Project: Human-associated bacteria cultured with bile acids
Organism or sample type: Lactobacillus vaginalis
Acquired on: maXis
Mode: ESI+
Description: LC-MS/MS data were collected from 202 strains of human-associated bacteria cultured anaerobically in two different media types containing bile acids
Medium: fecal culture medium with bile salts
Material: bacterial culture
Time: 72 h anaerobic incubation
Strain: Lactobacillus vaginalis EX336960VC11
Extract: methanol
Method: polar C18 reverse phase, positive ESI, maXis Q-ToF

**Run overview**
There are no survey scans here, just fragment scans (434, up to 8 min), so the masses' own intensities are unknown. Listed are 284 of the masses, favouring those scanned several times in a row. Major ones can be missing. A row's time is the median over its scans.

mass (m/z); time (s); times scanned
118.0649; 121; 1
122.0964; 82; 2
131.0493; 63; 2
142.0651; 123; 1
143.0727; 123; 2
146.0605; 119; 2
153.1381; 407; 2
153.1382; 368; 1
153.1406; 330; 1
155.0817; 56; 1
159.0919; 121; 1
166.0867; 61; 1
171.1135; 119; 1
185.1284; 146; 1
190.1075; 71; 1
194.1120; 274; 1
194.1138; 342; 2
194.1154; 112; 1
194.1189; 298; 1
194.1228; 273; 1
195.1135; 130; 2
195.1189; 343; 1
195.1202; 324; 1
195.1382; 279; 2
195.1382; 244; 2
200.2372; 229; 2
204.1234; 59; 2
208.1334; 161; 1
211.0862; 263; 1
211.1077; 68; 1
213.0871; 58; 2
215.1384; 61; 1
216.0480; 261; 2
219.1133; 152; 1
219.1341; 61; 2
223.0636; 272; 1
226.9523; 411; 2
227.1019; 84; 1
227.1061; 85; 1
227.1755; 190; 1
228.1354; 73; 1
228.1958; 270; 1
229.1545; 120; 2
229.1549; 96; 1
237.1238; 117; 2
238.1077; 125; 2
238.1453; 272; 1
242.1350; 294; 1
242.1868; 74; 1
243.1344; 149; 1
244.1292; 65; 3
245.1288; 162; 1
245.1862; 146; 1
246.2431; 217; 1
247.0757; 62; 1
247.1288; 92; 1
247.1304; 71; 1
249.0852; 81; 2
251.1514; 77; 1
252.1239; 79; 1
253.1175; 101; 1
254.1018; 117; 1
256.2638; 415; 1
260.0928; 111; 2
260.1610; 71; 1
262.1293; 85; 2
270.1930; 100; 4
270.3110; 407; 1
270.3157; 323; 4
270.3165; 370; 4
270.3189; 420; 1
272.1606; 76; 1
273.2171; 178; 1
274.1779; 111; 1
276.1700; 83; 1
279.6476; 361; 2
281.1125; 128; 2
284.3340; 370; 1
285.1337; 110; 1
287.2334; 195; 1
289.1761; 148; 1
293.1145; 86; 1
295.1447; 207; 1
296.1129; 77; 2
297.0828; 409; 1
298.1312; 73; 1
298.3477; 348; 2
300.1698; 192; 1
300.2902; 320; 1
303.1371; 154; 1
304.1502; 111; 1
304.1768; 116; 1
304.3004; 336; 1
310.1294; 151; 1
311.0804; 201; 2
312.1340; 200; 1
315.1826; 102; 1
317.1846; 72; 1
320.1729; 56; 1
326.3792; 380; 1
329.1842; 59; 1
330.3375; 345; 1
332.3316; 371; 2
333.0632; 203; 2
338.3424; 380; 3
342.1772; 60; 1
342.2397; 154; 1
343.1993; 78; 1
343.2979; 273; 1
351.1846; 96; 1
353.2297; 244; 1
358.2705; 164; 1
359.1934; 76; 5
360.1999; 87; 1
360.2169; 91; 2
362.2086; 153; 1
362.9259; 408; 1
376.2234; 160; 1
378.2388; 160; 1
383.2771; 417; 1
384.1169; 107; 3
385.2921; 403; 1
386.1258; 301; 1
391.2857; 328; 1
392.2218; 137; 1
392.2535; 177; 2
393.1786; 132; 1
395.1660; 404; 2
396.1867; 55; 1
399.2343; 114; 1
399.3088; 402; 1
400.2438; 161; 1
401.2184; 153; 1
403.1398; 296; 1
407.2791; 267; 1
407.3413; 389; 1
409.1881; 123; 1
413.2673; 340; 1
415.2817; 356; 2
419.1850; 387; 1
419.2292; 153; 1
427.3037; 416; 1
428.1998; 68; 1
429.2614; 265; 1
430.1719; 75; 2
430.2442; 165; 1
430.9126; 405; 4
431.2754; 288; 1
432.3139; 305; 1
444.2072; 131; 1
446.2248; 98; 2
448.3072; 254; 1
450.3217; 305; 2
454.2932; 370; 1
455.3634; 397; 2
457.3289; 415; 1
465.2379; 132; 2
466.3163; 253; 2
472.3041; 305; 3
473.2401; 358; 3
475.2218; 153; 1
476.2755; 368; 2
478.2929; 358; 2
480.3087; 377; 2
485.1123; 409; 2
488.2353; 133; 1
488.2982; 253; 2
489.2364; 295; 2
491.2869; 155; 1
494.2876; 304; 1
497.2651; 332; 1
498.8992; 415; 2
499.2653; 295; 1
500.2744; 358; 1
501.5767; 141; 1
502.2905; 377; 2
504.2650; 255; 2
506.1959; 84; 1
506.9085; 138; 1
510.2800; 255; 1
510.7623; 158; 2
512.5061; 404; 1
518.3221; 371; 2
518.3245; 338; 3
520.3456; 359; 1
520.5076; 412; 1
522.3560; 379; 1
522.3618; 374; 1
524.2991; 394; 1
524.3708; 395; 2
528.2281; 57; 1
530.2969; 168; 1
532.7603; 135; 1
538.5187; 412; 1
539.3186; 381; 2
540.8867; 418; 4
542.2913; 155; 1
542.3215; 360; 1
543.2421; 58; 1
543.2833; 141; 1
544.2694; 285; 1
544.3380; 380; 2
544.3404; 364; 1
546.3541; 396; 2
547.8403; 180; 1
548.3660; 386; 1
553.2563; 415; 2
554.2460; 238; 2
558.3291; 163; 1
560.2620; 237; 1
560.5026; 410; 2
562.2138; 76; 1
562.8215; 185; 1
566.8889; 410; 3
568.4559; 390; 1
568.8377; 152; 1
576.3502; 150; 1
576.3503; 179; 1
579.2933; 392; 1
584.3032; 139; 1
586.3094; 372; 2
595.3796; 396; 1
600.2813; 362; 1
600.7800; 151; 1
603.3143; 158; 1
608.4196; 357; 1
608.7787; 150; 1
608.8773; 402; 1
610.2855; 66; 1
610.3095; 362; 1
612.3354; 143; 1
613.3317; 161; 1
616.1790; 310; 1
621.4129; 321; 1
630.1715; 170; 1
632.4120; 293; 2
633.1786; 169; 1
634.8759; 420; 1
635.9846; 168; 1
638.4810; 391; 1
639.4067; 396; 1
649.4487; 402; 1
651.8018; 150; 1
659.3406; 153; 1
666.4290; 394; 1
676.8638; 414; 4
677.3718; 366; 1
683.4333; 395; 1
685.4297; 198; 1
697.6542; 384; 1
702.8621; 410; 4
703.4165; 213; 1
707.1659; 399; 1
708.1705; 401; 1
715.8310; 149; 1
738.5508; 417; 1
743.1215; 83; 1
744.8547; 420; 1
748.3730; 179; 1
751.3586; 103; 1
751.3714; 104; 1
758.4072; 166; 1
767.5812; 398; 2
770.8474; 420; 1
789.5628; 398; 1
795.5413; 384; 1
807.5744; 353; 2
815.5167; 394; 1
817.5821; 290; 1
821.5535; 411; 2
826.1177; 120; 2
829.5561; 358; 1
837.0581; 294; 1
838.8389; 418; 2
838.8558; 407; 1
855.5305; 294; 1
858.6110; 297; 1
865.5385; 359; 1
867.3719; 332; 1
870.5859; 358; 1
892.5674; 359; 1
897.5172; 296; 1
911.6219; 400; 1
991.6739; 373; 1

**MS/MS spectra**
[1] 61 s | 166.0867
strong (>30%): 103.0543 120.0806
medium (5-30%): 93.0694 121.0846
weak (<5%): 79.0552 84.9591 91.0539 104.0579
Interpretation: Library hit: Phenylalanine; C9H11NO2; [M+H]+; NC(Cc1ccccc1)C(=O)O. (Carboxylic acids and derivatives).
Assigned peaks:
79.0552: C6H7+ (C3H5NO2 lost)
91.0539: C7H7+ benzyl/tropylium
93.0694: C7H9+ (C2H3NO2 lost)
103.0543: C8H7+ (CH5NO2 lost)
120.0806: C8H10N+ phenylalanine immonium

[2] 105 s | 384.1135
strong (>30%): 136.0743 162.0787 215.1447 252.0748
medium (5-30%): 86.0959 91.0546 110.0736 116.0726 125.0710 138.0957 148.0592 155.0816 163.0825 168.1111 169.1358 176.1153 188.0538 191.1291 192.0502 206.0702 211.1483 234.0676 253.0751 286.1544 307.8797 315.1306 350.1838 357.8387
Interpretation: Tentatively S-N6-succinyladenosine, O=C(O)CC(Nc1ncnc2c1ncn2C1OC(CO)C(O)C1O)C(=O)O or a related isomer (C14H17N5O8, [M+H]+). A better scan would help confirm this. Estimated probability 0.68.
Assigned peaks:
86.0959: C5H12N+
91.0546: C7H7+
125.0710: C6H9N2O+
136.0743: C6H8N4+•
155.0816: C7H11N2O2+
162.0787: C9H10N2O+•
188.0538: C5H8N4O4+•
191.1291: C10H15N4+
192.0502: C6H10NO6+
252.0748: C11H12N2O5+•
Chance of each structure for C14H17N5O8 [M+H]+:
S-N6-succinyladenosine, O=C(O)CC(Nc1ncnc2c1ncn2C1OC(CO)C(O)C1O)C(=O)O (0.46)
not listed (0.54)

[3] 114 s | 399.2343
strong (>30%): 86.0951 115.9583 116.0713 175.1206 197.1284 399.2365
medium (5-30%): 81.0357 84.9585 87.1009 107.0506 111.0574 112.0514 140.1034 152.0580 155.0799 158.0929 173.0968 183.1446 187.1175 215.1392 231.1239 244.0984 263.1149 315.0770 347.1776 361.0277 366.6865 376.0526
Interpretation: Tentatively Pyroglutamylisoleucylarginine, CCC(C)C(NC(=O)C1CCC(=O)N1)C(=O)NC(CCCN=C(N)N)C(=O)O or a related isomer (C17H30N6O5, [M+H]+). A better scan would help confirm this. Estimated probability 0.54.
Assigned peaks:
112.0514: C4H6N3O+
116.0713: C5H10NO2+
152.0580: C7H8N2O2+•
155.0799: C5H9N5O+•
158.0929: C6H12N3O2+
173.0968: C12H13O+
197.1284: C10H17N2O2+
215.1392: C10H19N2O3+
231.1239: C11H19O5+
263.1149: C14H17NO4+•
399.2365: C17H31N6O5+ precursor
Chance of each structure for C17H30N6O5 [M+H]+:
Pyroglutamylisoleucylarginine, CCC(C)C(NC(=O)C1CCC(=O)N1)C(=O)NC(CCCN=C(N)N)C(=O)O (0.12)
CC(C)CC(NC(=O)C1CCC(=O)N1)C(=O)NC(CCCN=C(N)N)C(=O)O (0.08)
not listed (0.80)

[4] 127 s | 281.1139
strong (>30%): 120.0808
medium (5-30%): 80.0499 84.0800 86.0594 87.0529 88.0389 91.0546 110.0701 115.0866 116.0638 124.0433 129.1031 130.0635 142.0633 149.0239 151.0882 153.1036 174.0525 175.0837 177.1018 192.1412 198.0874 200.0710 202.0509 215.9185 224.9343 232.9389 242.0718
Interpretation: Tentatively Asp-Phe, NC(CC(=O)O)C(=O)NC(Cc1ccccc1)C(=O)O or a related isomer (C13H16N2O5, [M+H]+). Estimated probability 0.58.
Assigned peaks:
80.0499: C5H6N+
84.0800: C5H10N+
86.0594: C4H8NO+
88.0389: C3H6NO2+
91.0546: C7H7+
115.0866: C5H11N2O+
120.0808: C8H10N+
129.1031: C6H13N2O+
149.0239: C8H5O3+
177.1018: C10H13N2O+
200.0710: C12H10NO2+
202.0509: C11H8NO3+

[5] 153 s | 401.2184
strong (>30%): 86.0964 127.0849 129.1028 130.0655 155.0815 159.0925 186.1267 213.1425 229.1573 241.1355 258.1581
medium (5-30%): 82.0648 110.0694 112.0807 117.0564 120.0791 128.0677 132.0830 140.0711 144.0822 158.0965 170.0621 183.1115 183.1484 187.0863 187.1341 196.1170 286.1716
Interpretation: Tentatively CC(C)C(NC(=O)C(N)Cc1c[nH]c2ccccc12)C(=O)N1CCCC1C(=O)O or a related isomer (C21H28N4O4, [M+H]+). Estimated probability 0.52.
Assigned peaks:
82.0648: C5H8N+
86.0964: C5H12N+
129.1028: C6H13N2O+
130.0655: C9H8N+
140.0711: C7H10NO2+
155.0815: C7H11N2O2+
158.0965: C11H12N+
159.0925: C10H11N2+
187.0863: C11H11N2O+
187.1341: C10H19O3+
229.1573: C14H19N3+•
Chance of each structure for C21H28N4O4 [M+H]+:
CC(C)C(NC(=O)C(N)Cc1c[nH]c2ccccc12)C(=O)N1CCCC1C(=O)O (0.39)
not listed (0.61)

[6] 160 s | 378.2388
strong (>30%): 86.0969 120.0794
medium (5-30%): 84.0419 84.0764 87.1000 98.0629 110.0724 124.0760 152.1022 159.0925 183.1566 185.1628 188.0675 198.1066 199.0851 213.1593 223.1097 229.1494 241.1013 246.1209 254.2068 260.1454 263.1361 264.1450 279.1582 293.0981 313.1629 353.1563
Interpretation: Tentatively Leu-Val-Phe, CC(C)CC(N)C(=O)NC(C(=O)NC(Cc1ccccc1)C(=O)O)C(C)C or a related isomer (C20H31N3O4, [M+H]+). Estimated probability 0.50.
Assigned peaks:
86.0969: C5H12N+
124.0760: C7H10NO+
152.1022: C4H14N3O3+
159.0925: C10H11N2+
188.0675: C6H10N3O4+
213.1593: C11H21N2O2+
Chance of each structure for C20H31N3O4 [M+H]+:
Leu-Val-Phe, CC(C)CC(N)C(=O)NC(C(=O)NC(Cc1ccccc1)C(=O)O)C(C)C (0.34)
Ile-Val-Phe, CCC(C)C(N)C(=O)NC(C(=O)NC(Cc1ccccc1)C(=O)O)C(C)C (0.07)
Leu-Phe-Val, CC(C)CC(N)C(=O)NC(Cc1ccccc1)C(=O)NC(C(=O)O)C(C)C (0.04)
Val-Ile-Phe, CCC(C)C(NC(=O)C(N)C(C)C)C(=O)NC(Cc1ccccc1)C(=O)O (0.04)
not listed (0.51)

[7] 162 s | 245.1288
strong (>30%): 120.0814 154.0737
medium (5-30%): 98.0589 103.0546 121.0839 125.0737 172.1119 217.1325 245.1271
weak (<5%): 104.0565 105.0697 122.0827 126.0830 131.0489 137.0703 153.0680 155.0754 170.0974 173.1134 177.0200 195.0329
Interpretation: Likely cyclo(L-Phe-D-Pro), O=C1NC(Cc2ccccc2)C(=O)N2CCCC12 or a close isomer (C14H16N2O2, [M+H]+). Estimated probability 0.82. Likely class: Carboxylic acids and derivatives.
Assigned peaks:
103.0546: C8H7+
120.0814: C8H10N+
154.0737: C7H10N2O2+•
172.1119: C12H14N+ (C2H3NO2 lost)
245.1271: C14H17N2O2+ precursor

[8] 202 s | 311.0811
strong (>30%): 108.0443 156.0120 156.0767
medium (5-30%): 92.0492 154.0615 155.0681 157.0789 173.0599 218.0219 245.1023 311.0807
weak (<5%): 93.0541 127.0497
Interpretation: Neutral formula C12H14N4O4S ([M+H]+); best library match Sulfadimethoxine, SMILES c1cc(S(=O)(=O)Nc2cc(OC)nc(OC)n2)ccc1N. The isomer Sulfadoxine (COc1ncnc(NS(=O)(=O)c2ccc(N)cc2)c1OC) fits about as well.
Assigned peaks:
92.0492: C6H6N+
108.0443: C6H6NO+
127.0497: C5H7N2O2+
154.0615: C6H8N3O2+
156.0120: C6H6NO2S+
156.0767: C6H10N3O2+
311.0807: C12H15N4O4S+ precursor

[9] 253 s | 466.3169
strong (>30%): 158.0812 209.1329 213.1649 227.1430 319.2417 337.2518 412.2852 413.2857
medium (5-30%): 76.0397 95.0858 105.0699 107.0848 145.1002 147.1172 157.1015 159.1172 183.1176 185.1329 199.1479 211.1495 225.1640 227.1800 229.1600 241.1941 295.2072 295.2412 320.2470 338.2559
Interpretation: C26H43NO6, seen as [M+H]+. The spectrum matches glycocholic acid, CC(CCC(O)=NCC(=O)O)C1CCC2C3C(O)CC4CC(O)CCC4(C)C3CC(O)C12C (MSI level 2). Compound class: Lipids and lipid-like molecules / Steroids and steroid derivatives.
Assigned peaks:
95.0858: C7H11+
105.0699: C8H9+
107.0848: C8H11+
147.1172: C11H15+
157.1015: C12H13+
158.0812: C7H12NO3+
159.1172: C12H15+
183.1176: C14H15+
185.1329: C14H17+
199.1479: C15H19+
209.1329: C16H17+
213.1649: C16H21+
225.1640: C17H21+
227.1430: C16H19O+
227.1800: C17H23+
229.1600: C16H21O+
319.2417: C24H31+
337.2518: C24H33O+
412.2852: C26H38NO3+ (3 H2O lost)

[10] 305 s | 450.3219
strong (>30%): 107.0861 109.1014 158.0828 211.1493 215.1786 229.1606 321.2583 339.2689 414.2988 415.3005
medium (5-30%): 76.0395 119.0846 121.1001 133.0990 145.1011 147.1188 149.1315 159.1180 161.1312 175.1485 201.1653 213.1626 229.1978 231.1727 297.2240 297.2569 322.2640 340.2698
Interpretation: [M+H]+ of glycodeoxycholic acid (C26H43NO5); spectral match. C1(C(C)CCC(=O)NCC(=O)O)CCC2C3CCC4CC(O)CCC4(C)C3CC(O)C12C. Class: Lipids and lipid-like molecules > Steroids and steroid derivatives.
Assigned peaks:
107.0861: C8H11+
109.1014: C8H13+
145.1011: C11H13+
159.1180: C12H15+
175.1485: C13H19+
211.1493: C16H19+
297.2569: C22H33+
321.2583: C24H33+
339.2689: C24H35O+

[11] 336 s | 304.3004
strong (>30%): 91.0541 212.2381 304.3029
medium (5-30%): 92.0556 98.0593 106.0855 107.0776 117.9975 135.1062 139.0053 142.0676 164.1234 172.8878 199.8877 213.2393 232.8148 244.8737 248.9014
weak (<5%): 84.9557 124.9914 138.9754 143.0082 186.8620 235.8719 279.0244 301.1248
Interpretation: Likely Benzododecinium, CCCCCCCCCCCC[N+](C)(C)Cc1ccccc1 or a close isomer (C21H38N, [M]+). A better scan would help confirm this. Estimated probability 0.87.
Assigned peaks:
91.0541: C7H7+
212.2381: C14H30N+ (C7H8 lost)
304.3029: C21H38N+ precursor

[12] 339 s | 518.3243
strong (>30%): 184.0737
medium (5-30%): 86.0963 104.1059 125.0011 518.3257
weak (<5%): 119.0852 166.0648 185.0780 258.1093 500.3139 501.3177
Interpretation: LPC 18:3, C26H48NO7P, [M+H]+; lysophosphatidylcholine by its class-specific fragments.
Assigned peaks:
86.0963: C5H12N+
184.0737: C5H15NO4P+
500.3139: C26H47NO6P+ (H2O lost)
518.3257: C26H49NO7P+ precursor

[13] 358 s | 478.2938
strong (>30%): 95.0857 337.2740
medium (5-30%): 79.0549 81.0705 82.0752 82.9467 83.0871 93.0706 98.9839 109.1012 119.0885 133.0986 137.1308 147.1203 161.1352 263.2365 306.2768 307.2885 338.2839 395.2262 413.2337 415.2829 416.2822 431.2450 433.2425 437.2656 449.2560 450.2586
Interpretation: lysophosphatidylethanolamine; LPE 18:2; C23H44NO7P; [M+H]+.
Assigned peaks:
79.0549: C6H7+
81.0705: C6H9+
93.0706: C7H9+
95.0857: C7H11+
98.9839: H4O4P+
109.1012: C8H13+
263.2365: C18H31O+
337.2740: C21H37O3+
413.2337: C21H36NO5P+•
431.2450: C21H38NO6P+•
437.2656: C21H42O7P+ (C2H3N lost)

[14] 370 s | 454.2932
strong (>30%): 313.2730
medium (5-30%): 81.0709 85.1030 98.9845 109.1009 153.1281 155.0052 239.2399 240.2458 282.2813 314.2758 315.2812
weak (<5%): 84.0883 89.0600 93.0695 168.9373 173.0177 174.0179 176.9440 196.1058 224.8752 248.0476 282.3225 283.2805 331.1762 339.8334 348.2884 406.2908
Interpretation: lysophosphatidylethanolamine; LPE 16:0; C21H44NO7P; [M+H]+.
Assigned peaks:
81.0709: C6H9+
89.0600: C4H9O2+
98.9845: H4O4P+
109.1009: C8H13+
153.1281: C10H17O+
313.2730: C19H37O3+

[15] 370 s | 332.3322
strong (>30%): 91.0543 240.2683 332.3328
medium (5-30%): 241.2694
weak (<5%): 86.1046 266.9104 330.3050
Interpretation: [M]+ of C23H42N: Benzyl-dimethyl-tetradecylammonium, CCCCCCCCCCCCCC[N+](C)(C)Cc1ccccc1, or an isomer much like it. Estimated probability 0.92. Likely class: Benzene and substituted derivatives.
Assigned peaks:
91.0543: C7H7+
240.2683: C16H34N+ (C7H8 lost)
332.3328: C23H42N+ precursor

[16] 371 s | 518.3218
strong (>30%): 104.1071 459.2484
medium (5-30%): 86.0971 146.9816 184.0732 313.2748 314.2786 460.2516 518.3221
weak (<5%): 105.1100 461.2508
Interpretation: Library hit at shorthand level: LPC 16:0 | C24H50NO7P | [M+Na]+. Belongs to lysophosphatidylcholine.
Assigned peaks:
86.0971: C5H12N+
104.1071: C5H14NO+
146.9816: C2H5NaO4P+
313.2748: C19H37O3+
459.2484: C21H41NaO7P+ (C3H9N lost)
518.3221: C24H50NNaO7P+ precursor

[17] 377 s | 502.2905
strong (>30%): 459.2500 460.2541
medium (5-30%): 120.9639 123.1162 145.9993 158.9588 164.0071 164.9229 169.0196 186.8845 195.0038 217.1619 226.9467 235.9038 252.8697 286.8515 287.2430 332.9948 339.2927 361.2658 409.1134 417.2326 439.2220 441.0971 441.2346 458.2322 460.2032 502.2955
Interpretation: Probably LPE 18:1, C23H46NO7P, as [M+Na]+.

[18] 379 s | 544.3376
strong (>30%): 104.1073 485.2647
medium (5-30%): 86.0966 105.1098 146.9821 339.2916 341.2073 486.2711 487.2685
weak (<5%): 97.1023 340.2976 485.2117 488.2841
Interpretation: [M+Na]+ of C26H52NO7P. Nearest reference: LPC 18:1; the fit is partial. (lysophosphatidylcholine).
Assigned peaks:
86.0966: C5H12N+
97.1023: C7H13+
104.1073: C5H14NO+
146.9821: C2H5NaO4P+
339.2916: C24H37N+•
485.2647: C23H43NaO7P+ (C3H9N lost)

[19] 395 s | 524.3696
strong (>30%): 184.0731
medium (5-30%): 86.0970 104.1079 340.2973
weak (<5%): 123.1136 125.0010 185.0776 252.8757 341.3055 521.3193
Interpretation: Level 3: LPC 18:0 | C26H54NO7P | [M+H]+.
Assigned peaks:
86.0970: C5H12N+
104.1079: C5H14NO+
125.0010: C2H6O4P+
184.0731: C5H15NO4P+

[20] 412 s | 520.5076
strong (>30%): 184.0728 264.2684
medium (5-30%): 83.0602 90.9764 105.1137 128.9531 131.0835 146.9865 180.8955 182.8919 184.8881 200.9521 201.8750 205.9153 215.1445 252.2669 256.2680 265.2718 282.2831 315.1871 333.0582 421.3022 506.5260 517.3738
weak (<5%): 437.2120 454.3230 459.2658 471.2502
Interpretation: [M+H-H2O]+ of Cer 18:1;O2/16:0, C34H67NO3 (rule-based lipid annotation).
Assigned peaks:
264.2684: C18H34N+

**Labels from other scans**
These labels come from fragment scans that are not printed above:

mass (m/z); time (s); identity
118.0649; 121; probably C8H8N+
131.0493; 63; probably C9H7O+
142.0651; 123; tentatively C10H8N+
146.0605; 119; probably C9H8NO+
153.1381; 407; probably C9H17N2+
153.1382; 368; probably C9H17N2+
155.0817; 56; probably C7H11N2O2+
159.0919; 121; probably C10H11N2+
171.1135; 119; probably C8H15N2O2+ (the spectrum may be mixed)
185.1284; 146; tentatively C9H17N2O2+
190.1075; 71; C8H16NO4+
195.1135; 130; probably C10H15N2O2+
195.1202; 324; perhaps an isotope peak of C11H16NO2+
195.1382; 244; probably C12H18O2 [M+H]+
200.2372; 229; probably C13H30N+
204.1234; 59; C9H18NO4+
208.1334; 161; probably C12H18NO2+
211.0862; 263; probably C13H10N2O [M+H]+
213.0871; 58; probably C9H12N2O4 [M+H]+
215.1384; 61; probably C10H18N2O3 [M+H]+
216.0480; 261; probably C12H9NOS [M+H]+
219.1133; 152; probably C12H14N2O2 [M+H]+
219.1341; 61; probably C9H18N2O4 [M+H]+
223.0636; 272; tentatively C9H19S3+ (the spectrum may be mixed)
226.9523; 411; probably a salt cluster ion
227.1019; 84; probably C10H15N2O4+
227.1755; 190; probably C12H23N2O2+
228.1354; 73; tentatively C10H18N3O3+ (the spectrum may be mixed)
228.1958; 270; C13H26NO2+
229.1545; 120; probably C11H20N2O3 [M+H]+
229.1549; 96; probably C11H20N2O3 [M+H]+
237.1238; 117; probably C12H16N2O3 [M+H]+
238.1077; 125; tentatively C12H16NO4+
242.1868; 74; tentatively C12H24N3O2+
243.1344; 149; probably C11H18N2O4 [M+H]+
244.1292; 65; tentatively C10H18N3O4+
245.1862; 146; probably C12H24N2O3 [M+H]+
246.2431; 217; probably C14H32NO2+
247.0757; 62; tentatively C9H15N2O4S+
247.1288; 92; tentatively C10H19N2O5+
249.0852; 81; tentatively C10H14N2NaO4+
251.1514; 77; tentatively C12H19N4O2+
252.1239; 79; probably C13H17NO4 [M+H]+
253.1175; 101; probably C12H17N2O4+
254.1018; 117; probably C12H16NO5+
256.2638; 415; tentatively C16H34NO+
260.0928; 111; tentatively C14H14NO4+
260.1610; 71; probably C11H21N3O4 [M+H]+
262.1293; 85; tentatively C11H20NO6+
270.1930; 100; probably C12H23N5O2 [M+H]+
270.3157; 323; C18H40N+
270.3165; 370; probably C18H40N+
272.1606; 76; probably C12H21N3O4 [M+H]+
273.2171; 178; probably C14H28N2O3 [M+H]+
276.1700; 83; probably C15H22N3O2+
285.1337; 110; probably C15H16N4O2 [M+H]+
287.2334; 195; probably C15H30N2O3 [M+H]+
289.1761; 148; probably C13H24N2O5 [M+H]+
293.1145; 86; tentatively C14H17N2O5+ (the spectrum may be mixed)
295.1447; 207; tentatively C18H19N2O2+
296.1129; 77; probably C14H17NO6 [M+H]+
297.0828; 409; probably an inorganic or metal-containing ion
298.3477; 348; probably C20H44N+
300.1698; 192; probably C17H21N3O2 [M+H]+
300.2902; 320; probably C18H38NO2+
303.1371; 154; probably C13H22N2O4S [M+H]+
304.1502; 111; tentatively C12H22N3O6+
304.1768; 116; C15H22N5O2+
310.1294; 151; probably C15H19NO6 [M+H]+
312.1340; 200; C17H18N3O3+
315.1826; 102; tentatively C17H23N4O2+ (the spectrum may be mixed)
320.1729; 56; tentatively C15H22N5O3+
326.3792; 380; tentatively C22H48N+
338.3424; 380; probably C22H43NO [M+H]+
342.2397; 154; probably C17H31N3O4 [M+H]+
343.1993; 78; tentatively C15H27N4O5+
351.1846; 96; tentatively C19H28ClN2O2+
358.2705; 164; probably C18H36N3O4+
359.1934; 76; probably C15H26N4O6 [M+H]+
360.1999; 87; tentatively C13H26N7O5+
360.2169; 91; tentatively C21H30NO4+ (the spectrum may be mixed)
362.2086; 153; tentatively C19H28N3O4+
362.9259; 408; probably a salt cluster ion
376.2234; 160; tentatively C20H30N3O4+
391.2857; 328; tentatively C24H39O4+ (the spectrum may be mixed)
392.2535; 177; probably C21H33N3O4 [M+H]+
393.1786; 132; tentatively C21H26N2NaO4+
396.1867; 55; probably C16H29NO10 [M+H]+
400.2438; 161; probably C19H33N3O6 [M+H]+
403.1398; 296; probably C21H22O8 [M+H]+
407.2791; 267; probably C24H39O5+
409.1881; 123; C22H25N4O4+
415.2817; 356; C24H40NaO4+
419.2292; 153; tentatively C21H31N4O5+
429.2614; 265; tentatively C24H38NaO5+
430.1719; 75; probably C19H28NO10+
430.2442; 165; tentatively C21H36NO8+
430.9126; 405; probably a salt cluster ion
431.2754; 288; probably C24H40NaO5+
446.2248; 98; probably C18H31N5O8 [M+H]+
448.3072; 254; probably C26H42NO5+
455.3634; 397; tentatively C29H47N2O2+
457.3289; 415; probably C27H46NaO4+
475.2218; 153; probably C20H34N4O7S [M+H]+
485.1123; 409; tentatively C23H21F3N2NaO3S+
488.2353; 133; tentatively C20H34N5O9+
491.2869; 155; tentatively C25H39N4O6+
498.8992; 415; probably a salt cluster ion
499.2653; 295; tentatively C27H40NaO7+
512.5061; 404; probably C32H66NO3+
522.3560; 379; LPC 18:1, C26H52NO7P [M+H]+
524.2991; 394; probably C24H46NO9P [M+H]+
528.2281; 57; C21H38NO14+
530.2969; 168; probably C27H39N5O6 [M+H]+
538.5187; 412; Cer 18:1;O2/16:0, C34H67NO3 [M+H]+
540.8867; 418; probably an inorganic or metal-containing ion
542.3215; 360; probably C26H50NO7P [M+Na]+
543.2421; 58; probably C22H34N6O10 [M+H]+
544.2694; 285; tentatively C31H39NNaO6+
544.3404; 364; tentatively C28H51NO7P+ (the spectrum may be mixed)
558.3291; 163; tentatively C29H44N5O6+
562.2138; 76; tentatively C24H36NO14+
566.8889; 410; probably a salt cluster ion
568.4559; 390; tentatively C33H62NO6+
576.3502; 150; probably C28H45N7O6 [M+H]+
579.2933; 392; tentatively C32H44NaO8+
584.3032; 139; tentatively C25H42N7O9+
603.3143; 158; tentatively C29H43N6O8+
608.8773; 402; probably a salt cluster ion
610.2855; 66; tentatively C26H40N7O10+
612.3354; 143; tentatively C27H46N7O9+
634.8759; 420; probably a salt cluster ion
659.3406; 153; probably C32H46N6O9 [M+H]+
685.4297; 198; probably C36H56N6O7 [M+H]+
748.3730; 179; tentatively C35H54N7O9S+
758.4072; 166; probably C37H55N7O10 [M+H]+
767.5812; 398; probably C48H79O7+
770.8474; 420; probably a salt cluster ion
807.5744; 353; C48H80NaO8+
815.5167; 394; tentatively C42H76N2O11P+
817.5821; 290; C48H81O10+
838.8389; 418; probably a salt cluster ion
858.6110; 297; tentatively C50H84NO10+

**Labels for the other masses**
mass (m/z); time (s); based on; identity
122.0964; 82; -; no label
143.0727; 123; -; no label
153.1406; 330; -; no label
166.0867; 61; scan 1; putatively Phenylalanine, C9H11NO2 [M+H]+
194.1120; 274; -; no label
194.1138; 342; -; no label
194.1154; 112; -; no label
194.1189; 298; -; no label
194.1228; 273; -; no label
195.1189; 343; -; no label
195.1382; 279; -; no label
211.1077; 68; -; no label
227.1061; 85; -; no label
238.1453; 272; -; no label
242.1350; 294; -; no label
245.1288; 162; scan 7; likely cyclo(L-Phe-D-Pro) or an isomer, C14H16N2O2 [M+H]+
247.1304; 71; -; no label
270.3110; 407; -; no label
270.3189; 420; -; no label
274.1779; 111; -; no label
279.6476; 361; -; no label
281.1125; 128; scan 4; tentatively Asp-Phe or an isomer, C13H16N2O5 [M+H]+
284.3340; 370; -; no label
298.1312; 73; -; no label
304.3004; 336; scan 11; likely Benzododecinium or an isomer, C21H38N [M]+, usually a lab contaminant
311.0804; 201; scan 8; putatively Sulfadimethoxine or an isomer, C12H14N4O4S [M+H]+, often an added standard
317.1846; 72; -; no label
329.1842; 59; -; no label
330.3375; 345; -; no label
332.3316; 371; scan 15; Benzyl-dimethyl-tetradecylammonium or an isomer, C23H42N [M]+, usually a lab contaminant
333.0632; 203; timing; probably [M+Na]+ of the molecule that gives 311.0804 (putatively Sulfadimethoxine or an isomer), often an added standard
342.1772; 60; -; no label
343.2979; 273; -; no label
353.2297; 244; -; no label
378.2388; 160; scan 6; tentatively Leu-Val-Phe or an isomer, C20H31N3O4 [M+H]+
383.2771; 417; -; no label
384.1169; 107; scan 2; tentatively S-N6-succinyladenosine or an isomer, C14H17N5O8 [M+H]+
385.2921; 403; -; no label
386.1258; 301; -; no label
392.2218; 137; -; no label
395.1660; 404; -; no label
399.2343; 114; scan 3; tentatively Pyroglutamylisoleucylarginine or an isomer, C17H30N6O5 [M+H]+
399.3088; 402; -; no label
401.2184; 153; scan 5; tentatively CC(C)C(NC(=O)C(N)Cc1c[nH]c2ccccc12)C(=O)N1CCCC1C(=O)O or an isomer, C21H28N4O4 [M+H]+
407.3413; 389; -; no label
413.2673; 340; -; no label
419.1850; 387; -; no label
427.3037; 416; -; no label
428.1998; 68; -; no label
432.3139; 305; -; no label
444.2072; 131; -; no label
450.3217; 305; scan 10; putatively glycodeoxycholic acid, C26H43NO5 [M+H]+
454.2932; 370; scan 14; LPE 16:0, C21H44NO7P [M+H]+
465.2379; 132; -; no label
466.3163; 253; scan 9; putatively glycocholic acid, C26H43NO6 [M+H]+
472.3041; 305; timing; probably [M+Na]+ of the molecule that gives 450.3217 (putatively glycodeoxycholic acid)
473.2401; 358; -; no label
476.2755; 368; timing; probably [M+Na]+ of the molecule that gives 454.2932 (LPE 16:0)
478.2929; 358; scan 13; LPE 18:2, C23H44NO7P [M+H]+
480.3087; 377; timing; probably [M+H]+ of the molecule that gives 502.2905 (likely LPE 18:1)
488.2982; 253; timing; probably [M+Na]+ of the molecule that gives 466.3163 (putatively glycocholic acid)
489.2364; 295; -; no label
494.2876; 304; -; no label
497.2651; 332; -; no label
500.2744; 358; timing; probably [M+Na]+ of the molecule that gives 478.2929 (LPE 18:2)
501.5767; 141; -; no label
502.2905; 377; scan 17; likely LPE 18:1, C23H46NO7P [M+Na]+
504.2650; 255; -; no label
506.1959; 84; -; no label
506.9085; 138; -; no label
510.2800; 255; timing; probably [M+2Na-H]+ of the molecule that gives 466.3163 (putatively glycocholic acid)
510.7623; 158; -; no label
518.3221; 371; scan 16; putatively LPC 16:0, C24H50NO7P [M+Na]+
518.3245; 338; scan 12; LPC 18:3, C26H48NO7P [M+H]+
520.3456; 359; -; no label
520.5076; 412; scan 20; Cer 18:1;O2/16:0, C34H67NO3 [M+H-H2O]+
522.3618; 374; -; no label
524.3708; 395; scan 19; LPC 18:0, C26H54NO7P [M+H]+
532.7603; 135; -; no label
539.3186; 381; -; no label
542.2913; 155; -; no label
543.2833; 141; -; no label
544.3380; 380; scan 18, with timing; probably [M+Na]+ of the molecule that gives 522.3560 (LPC 18:1)
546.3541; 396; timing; probably [M+Na]+ of the molecule that gives 524.3708 (LPC 18:0)
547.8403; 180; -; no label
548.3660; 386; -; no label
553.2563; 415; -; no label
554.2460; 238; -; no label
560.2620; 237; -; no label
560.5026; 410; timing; probably [M+Na]+ of the molecule that gives 538.5187 (Cer 18:1;O2/16:0)
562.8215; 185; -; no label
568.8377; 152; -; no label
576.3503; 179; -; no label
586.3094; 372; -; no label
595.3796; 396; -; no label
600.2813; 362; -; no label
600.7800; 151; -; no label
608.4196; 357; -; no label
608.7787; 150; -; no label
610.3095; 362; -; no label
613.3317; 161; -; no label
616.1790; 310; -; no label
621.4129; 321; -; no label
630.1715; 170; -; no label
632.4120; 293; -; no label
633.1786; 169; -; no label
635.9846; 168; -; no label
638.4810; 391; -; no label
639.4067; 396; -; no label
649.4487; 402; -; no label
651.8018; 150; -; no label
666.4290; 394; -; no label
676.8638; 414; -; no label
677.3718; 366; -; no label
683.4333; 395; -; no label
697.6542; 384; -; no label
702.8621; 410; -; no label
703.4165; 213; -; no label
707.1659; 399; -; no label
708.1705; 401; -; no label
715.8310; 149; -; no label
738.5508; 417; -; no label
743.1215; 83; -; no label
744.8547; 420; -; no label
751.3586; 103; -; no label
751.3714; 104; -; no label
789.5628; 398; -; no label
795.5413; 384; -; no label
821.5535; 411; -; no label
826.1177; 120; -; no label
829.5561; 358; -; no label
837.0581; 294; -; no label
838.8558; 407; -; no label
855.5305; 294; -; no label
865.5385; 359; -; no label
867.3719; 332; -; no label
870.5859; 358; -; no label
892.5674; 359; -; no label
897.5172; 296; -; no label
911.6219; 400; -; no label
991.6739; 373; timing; probably [2M+H]+ of the molecule that gives 518.3221 (putatively LPC 16:0)

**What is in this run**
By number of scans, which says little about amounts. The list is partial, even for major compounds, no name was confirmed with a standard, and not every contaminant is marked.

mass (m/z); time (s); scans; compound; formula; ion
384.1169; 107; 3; tentatively S-N6-succinyladenosine or an isomer; C14H17N5O8; [M+H]+
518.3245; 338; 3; LPC 18:3; C26H48NO7P; [M+H]+
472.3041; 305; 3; putatively glycodeoxycholic acid; C26H43NO5; probably [M+Na]+
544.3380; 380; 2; LPC 18:1; C26H52NO7P; probably [M+Na]+
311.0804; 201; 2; putatively Sulfadimethoxine or an isomer, often an added standard; C12H14N4O4S; [M+H]+
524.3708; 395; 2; LPC 18:0; C26H54NO7P; [M+H]+
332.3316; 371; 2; Benzyl-dimethyl-tetradecylammonium or an isomer, usually a lab contaminant; C23H42N; [M]+
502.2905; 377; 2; likely LPE 18:1; C23H46NO7P; [M+Na]+
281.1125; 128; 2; tentatively Asp-Phe or an isomer; C13H16N2O5; [M+H]+
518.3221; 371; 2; putatively LPC 16:0; C24H50NO7P; [M+Na]+
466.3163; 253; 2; putatively glycocholic acid; C26H43NO6; [M+H]+
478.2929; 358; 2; LPE 18:2; C23H44NO7P; [M+H]+
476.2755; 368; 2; LPE 16:0; C21H44NO7P; probably [M+Na]+
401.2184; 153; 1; tentatively CC(C)C(NC(=O)C(N)Cc1c[nH]c2ccccc12)C(=O)N1CCCC1C(=O)O or an isomer; C21H28N4O4; [M+H]+
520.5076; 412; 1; Cer 18:1;O2/16:0; C34H67NO3; [M+H-H2O]+
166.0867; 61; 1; putatively Phenylalanine; C9H11NO2; [M+H]+
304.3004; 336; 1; likely Benzododecinium or an isomer, usually a lab contaminant; C21H38N; [M]+
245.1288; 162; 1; likely cyclo(L-Phe-D-Pro) or an isomer; C14H16N2O2; [M+H]+
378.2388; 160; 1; tentatively Leu-Val-Phe or an isomer; C20H31N3O4; [M+H]+
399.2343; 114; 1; tentatively Pyroglutamylisoleucylarginine or an isomer; C17H30N6O5; [M+H]+